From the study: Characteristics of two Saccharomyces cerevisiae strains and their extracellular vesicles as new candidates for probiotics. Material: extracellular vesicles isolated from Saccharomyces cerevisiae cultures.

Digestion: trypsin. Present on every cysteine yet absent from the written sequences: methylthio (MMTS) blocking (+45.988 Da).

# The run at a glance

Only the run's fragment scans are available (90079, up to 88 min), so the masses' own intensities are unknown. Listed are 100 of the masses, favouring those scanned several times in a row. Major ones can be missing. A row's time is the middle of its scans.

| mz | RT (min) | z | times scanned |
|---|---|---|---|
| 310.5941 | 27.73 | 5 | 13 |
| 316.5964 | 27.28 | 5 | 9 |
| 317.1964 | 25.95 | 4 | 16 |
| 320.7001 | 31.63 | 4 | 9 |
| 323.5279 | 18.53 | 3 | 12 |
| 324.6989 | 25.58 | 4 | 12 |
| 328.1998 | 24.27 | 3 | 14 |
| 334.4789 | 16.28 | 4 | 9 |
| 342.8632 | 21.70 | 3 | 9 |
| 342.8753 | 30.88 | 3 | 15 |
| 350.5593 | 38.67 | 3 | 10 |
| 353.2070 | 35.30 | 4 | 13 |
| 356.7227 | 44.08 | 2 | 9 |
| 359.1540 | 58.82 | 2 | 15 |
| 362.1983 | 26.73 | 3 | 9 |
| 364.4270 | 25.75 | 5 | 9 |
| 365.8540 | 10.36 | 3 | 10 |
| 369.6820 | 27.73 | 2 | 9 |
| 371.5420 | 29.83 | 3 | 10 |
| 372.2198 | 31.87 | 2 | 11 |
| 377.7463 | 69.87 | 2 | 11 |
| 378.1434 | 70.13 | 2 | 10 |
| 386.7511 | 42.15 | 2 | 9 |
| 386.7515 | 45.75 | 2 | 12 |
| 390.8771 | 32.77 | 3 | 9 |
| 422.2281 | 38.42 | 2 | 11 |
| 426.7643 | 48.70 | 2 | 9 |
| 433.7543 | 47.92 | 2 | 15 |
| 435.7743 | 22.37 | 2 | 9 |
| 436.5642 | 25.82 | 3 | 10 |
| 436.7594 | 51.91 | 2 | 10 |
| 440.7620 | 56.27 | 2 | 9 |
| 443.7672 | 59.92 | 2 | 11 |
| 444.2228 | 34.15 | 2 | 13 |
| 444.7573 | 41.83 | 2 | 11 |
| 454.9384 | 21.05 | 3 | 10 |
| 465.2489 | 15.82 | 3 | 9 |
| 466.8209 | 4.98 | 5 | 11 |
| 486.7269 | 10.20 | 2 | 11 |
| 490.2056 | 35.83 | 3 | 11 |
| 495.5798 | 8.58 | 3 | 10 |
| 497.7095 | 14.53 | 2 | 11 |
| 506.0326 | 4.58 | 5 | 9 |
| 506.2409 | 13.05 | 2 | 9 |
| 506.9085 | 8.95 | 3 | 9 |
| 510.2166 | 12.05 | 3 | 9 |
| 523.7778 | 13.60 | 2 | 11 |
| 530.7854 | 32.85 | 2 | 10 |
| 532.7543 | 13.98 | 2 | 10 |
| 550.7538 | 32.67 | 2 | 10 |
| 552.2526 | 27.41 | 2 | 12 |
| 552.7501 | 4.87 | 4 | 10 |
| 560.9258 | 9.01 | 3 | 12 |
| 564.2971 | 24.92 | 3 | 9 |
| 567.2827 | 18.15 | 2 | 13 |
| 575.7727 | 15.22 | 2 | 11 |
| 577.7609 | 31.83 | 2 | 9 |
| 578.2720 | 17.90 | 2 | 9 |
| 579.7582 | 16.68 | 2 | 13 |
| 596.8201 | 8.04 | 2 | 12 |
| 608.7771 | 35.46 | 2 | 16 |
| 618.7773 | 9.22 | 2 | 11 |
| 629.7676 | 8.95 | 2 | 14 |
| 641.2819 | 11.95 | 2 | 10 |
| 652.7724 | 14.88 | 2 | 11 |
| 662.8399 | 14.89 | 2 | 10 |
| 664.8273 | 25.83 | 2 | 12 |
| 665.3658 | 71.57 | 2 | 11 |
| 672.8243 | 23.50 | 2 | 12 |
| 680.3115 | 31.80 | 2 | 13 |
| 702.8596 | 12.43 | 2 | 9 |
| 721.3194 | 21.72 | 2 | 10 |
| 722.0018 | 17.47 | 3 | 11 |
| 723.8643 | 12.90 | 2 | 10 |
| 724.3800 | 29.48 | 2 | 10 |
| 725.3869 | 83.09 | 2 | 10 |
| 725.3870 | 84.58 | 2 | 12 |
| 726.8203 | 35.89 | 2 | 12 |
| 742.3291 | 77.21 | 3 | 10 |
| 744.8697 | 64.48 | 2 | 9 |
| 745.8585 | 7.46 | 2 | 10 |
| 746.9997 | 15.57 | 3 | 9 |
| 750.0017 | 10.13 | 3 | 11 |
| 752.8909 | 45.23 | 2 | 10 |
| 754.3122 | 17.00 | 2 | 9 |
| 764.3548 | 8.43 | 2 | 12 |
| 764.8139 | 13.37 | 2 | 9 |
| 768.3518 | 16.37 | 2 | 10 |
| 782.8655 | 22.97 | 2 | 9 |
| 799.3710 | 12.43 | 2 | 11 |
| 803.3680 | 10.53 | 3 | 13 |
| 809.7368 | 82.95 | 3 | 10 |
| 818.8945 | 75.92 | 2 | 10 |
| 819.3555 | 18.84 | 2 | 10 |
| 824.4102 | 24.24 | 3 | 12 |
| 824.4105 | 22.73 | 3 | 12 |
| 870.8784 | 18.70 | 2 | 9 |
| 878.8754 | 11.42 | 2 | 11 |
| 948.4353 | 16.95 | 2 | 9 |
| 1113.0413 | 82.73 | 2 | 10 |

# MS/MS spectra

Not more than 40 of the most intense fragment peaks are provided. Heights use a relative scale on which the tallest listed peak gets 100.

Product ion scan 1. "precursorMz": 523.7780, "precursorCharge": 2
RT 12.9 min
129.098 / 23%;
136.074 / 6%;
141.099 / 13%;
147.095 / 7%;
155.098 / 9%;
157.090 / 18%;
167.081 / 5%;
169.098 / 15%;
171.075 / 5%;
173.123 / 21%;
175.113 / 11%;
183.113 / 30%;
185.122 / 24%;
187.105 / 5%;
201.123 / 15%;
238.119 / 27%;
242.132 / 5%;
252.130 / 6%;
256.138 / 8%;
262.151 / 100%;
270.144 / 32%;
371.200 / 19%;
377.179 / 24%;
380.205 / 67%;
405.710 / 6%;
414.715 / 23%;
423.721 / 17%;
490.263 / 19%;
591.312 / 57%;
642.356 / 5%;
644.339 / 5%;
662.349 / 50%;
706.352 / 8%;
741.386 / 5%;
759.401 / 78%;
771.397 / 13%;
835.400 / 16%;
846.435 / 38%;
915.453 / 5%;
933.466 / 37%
Proposed peptide: LSSPATLN[Deamidated]SR - confident, 99%
From: Trypsin (P00761, Sus scrofa), a common contaminant
What each peak is:
| m/z | ion |
|---|---|
| 262.151 | y2 |
| 759.401 | y7 |
| 380.205 | y7 2+ |
| 591.312 | y5 |
| 662.349 | y6 |
| 846.435 | y8 |
| 933.466 | y9 |
| 270.144 | b3-H2O |
| 183.113 | b2-H2O |
| 377.179 | y3 |
| 414.715 | y8-H2O 2+ |
| 371.200 | y7-H2O 2+ |
| 490.263 | y4 |
| 423.721 | y8 2+ |
| 169.098 | internal-PA |
| 201.123 | b2 |
| 915.453 | y9-H2O |
| 644.339 | y6-H2O |
| 741.386 | y7-H2O |

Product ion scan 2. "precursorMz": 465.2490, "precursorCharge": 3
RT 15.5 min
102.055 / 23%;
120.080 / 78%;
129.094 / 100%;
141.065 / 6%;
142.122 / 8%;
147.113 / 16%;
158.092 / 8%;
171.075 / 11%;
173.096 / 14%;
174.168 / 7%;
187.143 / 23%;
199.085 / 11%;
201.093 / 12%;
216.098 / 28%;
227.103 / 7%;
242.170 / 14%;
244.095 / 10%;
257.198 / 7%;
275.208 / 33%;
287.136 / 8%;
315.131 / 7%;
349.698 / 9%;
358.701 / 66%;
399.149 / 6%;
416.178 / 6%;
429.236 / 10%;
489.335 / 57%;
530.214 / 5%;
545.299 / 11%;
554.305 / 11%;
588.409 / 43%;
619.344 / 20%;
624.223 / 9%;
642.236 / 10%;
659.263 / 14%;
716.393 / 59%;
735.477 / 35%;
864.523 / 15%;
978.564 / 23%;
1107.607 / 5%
Proposed peptide: TNAENEFVTIKK - confident, 99%
From: Keratin, type II cytoskeletal 1 (KRT1, P04264, Homo sapiens) (or a close relative), a common contaminant
What each peak is:
| m/z | ion |
|---|---|
| 120.080 | immonium F |
| 489.335 | y4 |
| 588.409 | y5 |
| 735.477 | y6 |
| 275.208 | y2 |
| 216.098 | b2 |
| 978.564 | y8 |
| 102.055 | immonium E |
| 147.113 | y1 |
| 864.523 | y7 |
| 659.263 | b6 |
| 545.299 | y9-H2O 2+ |
| 554.305 | y9 2+ |
| 244.095 | internal-EN |
| 642.236 | b6-NH3 |
| 287.136 | b3 |
| 315.131 | internal-NAE |
| 257.198 | y2-H2O |
| 416.178 | b4 |
| 399.149 | b4-NH3 |
| 1107.607 | y9 |

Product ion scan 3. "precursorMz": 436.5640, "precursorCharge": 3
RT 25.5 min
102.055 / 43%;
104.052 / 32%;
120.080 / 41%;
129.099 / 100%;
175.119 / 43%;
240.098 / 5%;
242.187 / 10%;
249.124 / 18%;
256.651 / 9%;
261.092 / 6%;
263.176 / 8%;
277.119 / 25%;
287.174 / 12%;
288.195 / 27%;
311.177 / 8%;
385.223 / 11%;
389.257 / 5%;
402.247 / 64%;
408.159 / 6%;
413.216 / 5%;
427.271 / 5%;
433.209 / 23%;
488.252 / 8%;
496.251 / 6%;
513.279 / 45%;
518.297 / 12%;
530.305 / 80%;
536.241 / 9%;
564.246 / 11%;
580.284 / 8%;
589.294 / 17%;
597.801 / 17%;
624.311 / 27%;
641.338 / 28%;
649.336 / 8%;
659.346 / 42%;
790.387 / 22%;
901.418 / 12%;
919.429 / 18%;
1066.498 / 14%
Proposed peptide: IKFEMEQNLR - confident, 99%
From: Keratin, type I cytoskeletal 9 (KRT9, P35527, Homo sapiens) (or a close relative), a common contaminant
What each peak is:
| m/z | ion |
|---|---|
| 530.305 | y4 |
| 402.247 | y3 |
| 513.279 | y4-NH3 |
| 175.119 | y1 |
| 102.055 | immonium E |
| 659.346 | y5 |
| 120.080 | immonium F |
| 104.052 | immonium M |
| 641.338 | y5-H2O |
| 277.119 | internal-FE |
| 790.387 | y6 |
| 919.429 | y7 |
| 249.124 | internal-FE-CO |
| 597.801 | y9 2+ |
| 1066.498 | y8 |
| 901.418 | y7-H2O |
| 518.297 | b4 |
| 385.223 | y3-NH3 |
| 242.187 | b2 |
| 649.336 | b5 |
| 408.159 | internal-FEM |
| 261.092 | internal-EM |
| 389.257 | b3 |

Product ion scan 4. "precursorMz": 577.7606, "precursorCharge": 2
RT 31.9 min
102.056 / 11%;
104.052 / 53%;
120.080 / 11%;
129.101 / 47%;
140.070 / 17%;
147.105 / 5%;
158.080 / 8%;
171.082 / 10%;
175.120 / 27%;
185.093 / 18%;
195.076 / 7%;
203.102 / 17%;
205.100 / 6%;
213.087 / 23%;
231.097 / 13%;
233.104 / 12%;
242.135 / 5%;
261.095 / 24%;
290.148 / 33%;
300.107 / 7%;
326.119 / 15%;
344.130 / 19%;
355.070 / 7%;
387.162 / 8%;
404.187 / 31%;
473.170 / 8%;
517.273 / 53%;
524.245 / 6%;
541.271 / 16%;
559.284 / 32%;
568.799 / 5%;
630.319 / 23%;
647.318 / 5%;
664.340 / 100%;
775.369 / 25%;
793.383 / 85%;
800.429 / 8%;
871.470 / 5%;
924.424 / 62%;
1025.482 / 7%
Proposed peptide: ETMQ[Deamidated]FLNDR - confident, 99%
What each peak is:
| m/z | ion |
|---|---|
| 664.340 | y5 |
| 793.383 | y6 |
| 924.424 | y7 |
| 104.052 | immonium M |
| 517.273 | y4 |
| 290.148 | y2 |
| 404.187 | y3 |
| 175.120 | y1 |
| 775.369 | y6-H2O |
| 213.087 | b2-H2O |
| 344.130 | b3-H2O |
| 203.102 | a2 |
| 231.097 | b2 |
| 120.080 | immonium F |
| 102.056 | a1 |
| 473.170 | b4-H2O |
| 387.162 | y3-NH3 |
| 647.318 | y5-NH3 |

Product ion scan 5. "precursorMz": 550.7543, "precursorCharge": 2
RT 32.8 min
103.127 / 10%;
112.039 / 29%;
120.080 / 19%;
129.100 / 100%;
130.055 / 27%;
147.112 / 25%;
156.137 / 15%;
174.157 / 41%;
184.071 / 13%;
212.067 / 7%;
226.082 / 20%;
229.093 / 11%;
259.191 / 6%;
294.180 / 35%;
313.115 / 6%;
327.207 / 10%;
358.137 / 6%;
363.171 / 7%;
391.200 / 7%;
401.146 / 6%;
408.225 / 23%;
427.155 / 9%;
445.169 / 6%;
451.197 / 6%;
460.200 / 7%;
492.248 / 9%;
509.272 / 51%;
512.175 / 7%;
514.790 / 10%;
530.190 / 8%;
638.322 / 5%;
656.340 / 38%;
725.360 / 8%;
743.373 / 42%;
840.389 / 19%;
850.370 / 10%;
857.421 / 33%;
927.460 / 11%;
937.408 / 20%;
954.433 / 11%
Proposed peptide: [Acetyl]-SNNSFTNFK - confident, 99%
From: Glucose-6-phosphate isomerase (PGI1, P12709)
What each peak is:
| m/z | ion |
|---|---|
| 509.272 | y4 |
| 743.373 | y6 |
| 656.340 | y5 |
| 294.180 | y2 |
| 857.421 | y7 |
| 147.112 | y1 |
| 408.225 | y3 |
| 226.082 | b2-H2O |
| 840.389 | y7-NH3 |
| 120.080 | immonium F |
| 229.093 | internal-NN |
| 954.433 | y8-NH3 |
| 427.155 | b4-H2O |
| 492.248 | y4-NH3 |
| 725.360 | y6-H2O |
| 391.200 | y3-NH3 |
| 358.137 | b3 |
| 445.169 | b4 |
| 638.322 | y5-H2O |

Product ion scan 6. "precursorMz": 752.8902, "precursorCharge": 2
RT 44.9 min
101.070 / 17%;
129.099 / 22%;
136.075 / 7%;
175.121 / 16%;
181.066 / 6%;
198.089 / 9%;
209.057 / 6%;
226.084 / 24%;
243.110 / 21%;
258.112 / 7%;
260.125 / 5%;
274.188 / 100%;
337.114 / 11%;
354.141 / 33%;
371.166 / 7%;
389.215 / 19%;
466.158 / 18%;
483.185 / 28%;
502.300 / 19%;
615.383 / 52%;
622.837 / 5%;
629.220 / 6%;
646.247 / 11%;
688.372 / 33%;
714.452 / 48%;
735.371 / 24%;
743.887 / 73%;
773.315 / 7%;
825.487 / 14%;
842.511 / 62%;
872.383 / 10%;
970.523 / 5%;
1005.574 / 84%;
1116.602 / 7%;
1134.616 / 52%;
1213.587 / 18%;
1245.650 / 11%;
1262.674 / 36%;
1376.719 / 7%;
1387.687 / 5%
Proposed peptide: QNQEYQVLLDVR - confident, 99%
What each peak is:
| m/z | ion |
|---|---|
| 274.188 | y2 |
| 1005.574 | y8 |
| 743.887 | precursor-H2O 2+ |
| 842.511 | y7 |
| 1134.616 | y9 |
| 615.383 | y5 |
| 714.452 | y6 |
| 1262.674 | y10 |
| 354.141 | b3-NH3 |
| 483.185 | b4-NH3 |
| 226.084 | b2-NH3 |
| 243.110 | b2 |
| 502.300 | y4 |
| 389.215 | y3 |
| 1213.587 | b10-H2O |
| 101.070 | a1 |
| 175.121 | y1 |
| 825.487 | y7-NH3 |
| 646.247 | b5-NH3 |
| 1245.650 | y10-NH3 |
| 872.383 | b7-H2O |
| 773.315 | b6-H2O |
| 371.166 | b3 |
| 1116.602 | y9-H2O |
| 136.075 | immonium Y |
| 1376.719 | y11 |
| 622.837 | y10-H2O 2+ |

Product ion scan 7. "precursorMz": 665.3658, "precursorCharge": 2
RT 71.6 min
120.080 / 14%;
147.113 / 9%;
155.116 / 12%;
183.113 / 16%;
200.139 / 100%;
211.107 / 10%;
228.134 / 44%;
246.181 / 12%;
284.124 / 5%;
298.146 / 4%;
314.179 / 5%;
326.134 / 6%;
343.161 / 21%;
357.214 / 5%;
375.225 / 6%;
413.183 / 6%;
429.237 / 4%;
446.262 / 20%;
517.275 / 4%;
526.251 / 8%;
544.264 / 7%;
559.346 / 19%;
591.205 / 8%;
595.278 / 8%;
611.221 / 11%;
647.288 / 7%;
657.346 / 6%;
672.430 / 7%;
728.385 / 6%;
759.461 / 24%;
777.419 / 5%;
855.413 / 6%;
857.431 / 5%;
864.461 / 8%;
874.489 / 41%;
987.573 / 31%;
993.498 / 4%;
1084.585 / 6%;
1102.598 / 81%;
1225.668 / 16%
Proposed peptide: NLDLDSIIAEVK - confident, 99%
From: Keratin, type II cytoskeletal 2 epidermal (KRT2, P35908, Homo sapiens) (or a close relative), a common contaminant
What each peak is:
| m/z | ion |
|---|---|
| 200.139 | a2 |
| 1102.598 | y10 |
| 228.134 | b2 |
| 874.489 | y8 |
| 987.573 | y9 |
| 759.461 | y7 |
| 343.161 | b3 |
| 446.262 | y4 |
| 559.346 | y5 |
| 246.181 | y2 |
| 211.107 | b2-NH3 |
| 147.113 | y1 |
| 672.430 | y6 |
| 375.225 | y3 |
| 1084.585 | y10-H2O |
| 326.134 | b3-NH3 |
| 357.214 | y3-H2O |
| 429.237 | y4-NH3 |

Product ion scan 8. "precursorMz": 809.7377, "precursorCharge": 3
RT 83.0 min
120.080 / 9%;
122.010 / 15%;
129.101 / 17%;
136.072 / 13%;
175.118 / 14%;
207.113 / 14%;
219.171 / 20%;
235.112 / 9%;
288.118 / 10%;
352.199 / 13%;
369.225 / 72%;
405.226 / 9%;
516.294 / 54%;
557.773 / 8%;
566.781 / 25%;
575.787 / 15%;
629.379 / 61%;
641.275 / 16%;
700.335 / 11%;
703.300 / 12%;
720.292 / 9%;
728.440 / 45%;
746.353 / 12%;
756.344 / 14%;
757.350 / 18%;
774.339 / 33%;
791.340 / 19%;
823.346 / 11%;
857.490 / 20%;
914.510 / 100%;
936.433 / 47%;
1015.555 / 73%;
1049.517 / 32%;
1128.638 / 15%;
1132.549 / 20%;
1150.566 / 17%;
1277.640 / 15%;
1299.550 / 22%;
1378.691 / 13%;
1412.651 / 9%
Proposed peptide: AYTEKDDLITCLTGEVIFPPR - confident, 99%
From: Phosphatidylglycerol/phosphatidylinositol transfer protein (NPC2, Q12408)
What each peak is:
| m/z | ion |
|---|---|
| 914.510 | y8 |
| 1015.555 | y9 |
| 369.225 | y3 |
| 629.379 | y5 |
| 516.294 | y4 |
| 936.433 | b8 |
| 728.440 | y6 |
| 1049.517 | b9 |
| 566.781 | b10-H2O 2+ |
| 1299.550 | b11 |
| 1132.549 | b10-H2O |
| 857.490 | y7 |
| 757.350 | b13 2+ |
| 1150.566 | b10 |
| 641.275 | b11-H2O 2+ |
| 1277.640 | y11 |
| 575.787 | b10 2+ |
| 1128.638 | y10 |
| 175.118 | y1 |
| 207.113 | a2 |
| 352.199 | y3-NH3 |
| 1378.691 | y12 |
| 823.346 | b7 |
| 288.118 | internal-TGE |
| 120.080 | immonium F |
| 1412.651 | b12 |
| 235.112 | b2 |

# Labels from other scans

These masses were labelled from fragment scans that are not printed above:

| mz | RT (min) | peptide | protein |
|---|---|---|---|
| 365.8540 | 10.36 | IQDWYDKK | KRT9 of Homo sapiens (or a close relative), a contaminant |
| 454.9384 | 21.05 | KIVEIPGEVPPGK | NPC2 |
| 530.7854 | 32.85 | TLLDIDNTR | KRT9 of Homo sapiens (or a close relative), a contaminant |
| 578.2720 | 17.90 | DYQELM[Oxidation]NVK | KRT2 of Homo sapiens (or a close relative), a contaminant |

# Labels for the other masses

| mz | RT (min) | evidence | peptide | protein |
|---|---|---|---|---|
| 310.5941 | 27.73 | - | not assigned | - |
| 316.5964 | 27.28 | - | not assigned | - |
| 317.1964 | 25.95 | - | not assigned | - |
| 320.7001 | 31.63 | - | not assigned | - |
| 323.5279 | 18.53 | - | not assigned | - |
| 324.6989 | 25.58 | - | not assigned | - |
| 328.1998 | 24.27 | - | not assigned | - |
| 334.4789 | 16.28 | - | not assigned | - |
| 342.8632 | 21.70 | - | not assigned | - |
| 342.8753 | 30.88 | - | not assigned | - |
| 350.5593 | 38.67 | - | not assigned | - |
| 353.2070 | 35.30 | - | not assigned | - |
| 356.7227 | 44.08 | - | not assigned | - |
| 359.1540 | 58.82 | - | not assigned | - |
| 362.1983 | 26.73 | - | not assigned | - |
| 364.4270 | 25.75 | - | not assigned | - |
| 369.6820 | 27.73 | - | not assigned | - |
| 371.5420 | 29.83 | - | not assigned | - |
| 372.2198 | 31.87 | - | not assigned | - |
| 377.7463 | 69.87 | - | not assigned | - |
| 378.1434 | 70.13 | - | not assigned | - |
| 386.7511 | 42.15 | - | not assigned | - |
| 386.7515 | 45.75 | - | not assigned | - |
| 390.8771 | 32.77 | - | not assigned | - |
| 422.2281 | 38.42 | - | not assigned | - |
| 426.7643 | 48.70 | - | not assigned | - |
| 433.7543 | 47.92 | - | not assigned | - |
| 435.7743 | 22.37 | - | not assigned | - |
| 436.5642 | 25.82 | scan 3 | IKFEMEQNLR | KRT9 of Homo sapiens (or a close relative), a contaminant |
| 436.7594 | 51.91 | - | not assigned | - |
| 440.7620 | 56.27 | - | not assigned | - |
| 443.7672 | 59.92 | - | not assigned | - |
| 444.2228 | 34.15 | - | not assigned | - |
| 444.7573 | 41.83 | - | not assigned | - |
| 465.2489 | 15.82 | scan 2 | TNAENEFVTIKK | KRT1 of Homo sapiens (or a close relative), a contaminant |
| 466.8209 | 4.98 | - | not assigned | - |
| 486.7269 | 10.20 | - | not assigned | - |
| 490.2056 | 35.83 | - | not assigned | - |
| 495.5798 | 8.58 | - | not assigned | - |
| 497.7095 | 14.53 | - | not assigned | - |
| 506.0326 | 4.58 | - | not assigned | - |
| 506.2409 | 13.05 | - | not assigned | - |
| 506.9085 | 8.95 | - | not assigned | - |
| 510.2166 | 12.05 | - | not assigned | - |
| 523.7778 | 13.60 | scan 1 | LSSPATLN[Deamidated]SR | Trypsin (P00761) of Sus scrofa, a contaminant |
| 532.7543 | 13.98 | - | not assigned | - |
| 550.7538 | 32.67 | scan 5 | [Acetyl]-SNNSFTNFK | PGI1 |
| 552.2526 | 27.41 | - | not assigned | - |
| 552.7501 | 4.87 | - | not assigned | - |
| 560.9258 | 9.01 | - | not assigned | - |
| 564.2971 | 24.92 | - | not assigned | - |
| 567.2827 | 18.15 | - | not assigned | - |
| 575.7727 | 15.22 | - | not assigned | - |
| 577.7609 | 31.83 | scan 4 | ETMQ[Deamidated]FLNDR | - |
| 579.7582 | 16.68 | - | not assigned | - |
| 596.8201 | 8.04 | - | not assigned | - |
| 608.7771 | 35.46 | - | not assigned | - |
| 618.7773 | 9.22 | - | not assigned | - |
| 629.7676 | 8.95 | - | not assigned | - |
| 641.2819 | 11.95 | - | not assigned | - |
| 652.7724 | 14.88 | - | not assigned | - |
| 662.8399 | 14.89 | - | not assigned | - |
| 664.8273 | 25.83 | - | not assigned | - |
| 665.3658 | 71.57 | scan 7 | NLDLDSIIAEVK | KRT2 of Homo sapiens (or a close relative), a contaminant |
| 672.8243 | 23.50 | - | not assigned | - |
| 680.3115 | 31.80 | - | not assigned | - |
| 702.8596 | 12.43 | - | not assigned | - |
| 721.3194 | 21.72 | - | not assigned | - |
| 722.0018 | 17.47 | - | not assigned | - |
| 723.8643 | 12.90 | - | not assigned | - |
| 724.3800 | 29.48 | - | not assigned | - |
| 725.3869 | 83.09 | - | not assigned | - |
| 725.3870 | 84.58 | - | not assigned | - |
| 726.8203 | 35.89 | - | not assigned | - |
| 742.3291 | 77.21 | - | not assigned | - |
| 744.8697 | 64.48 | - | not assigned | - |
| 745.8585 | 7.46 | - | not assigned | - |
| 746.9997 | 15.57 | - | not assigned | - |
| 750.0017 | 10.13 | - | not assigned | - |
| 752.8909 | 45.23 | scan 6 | QNQEYQVLLDVR | - |
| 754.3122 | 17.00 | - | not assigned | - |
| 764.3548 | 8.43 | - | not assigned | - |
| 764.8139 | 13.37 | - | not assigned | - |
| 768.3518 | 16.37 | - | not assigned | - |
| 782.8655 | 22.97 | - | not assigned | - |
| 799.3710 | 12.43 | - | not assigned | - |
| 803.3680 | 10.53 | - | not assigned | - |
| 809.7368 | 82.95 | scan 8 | AYTEKDDLITCLTGEVIFPPR | NPC2 |
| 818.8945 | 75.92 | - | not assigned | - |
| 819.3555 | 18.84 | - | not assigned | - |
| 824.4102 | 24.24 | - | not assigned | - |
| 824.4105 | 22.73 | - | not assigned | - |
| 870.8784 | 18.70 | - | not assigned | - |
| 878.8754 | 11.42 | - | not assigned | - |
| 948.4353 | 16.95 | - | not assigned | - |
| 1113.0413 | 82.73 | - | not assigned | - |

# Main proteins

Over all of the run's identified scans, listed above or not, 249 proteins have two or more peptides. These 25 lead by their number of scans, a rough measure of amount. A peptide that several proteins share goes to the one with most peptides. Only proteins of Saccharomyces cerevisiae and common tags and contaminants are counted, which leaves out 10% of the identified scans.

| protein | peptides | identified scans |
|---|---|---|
| Glyceraldehyde-3-phosphate dehydrogenase 3 (TDH3, P00359) | 43 | 293 |
| Keratin, type I cytoskeletal 9 (KRT9, P35527, Homo sapiens), a common contaminant | 59 | 289 |
| Keratin, type II cytoskeletal 1 (KRT1, P04264, Homo sapiens), a common contaminant | 62 | 274 |
| Trypsin (P00761, Sus scrofa), a common contaminant | 43 | 203 |
| 5-methyltetrahydropteroyltriglutamate--homocysteine methyltransferase (MET6, P05694) | 55 | 178 |
| NADP-specific glutamate dehydrogenase 1 (GDH1, P07262) | 49 | 177 |
| Keratin, type I cytoskeletal 10 (KRT10, P13645, Homo sapiens), a common contaminant | 49 | 172 |
| Pyruvate decarboxylase isozyme 1 (PDC1, P06169) | 36 | 125 |
| Keratin, type II cytoskeletal 2 epidermal (KRT2, P35908, Homo sapiens), a common contaminant | 42 | 122 |
| 1,3-beta-glucanosyltransferase GAS1 (GAS1, P22146) | 25 | 113 |
| Glucose-6-phosphate isomerase (PGI1, P12709) | 35 | 110 |
| Heat shock protein 60, mitochondrial (HSP60, P19882) | 28 | 87 |
| Pyruvate kinase 1 (CDC19, P00549) | 22 | 70 |
| Adenylosuccinate lyase (ADE13, Q05911) | 27 | 63 |
| Invertase 2 (SUC2, P00724) | 19 | 60 |
| Heat shock protein SSA1 (SSA1, P10591) | 24 | 59 |
| Keratin, type II cytoskeletal 5 (KRT5, P13647, Homo sapiens), a common contaminant | 22 | 59 |
| ATP phosphoribosyltransferase (HIS1, P00498) | 19 | 59 |
| Keratin, type I cytoskeletal 14 (KRT14, P02533, Homo sapiens), a common contaminant | 24 | 58 |
| Enolase 2 (ENO2, P00925) | 23 | 56 |
| Alcohol dehydrogenase 1 (ADH1, P00330) | 16 | 55 |
| Cystathionine gamma-lyase (CYS3, P31373) | 16 | 54 |
| Inosine-5'-monophosphate dehydrogenase 3 (IMD3, P50095) | 18 | 53 |
| Phosphatidylglycerol/phosphatidylinositol transfer protein (NPC2, Q12408) | 7 | 52 |
| Adenosylhomocysteinase (SAH1, P39954) | 22 | 50 |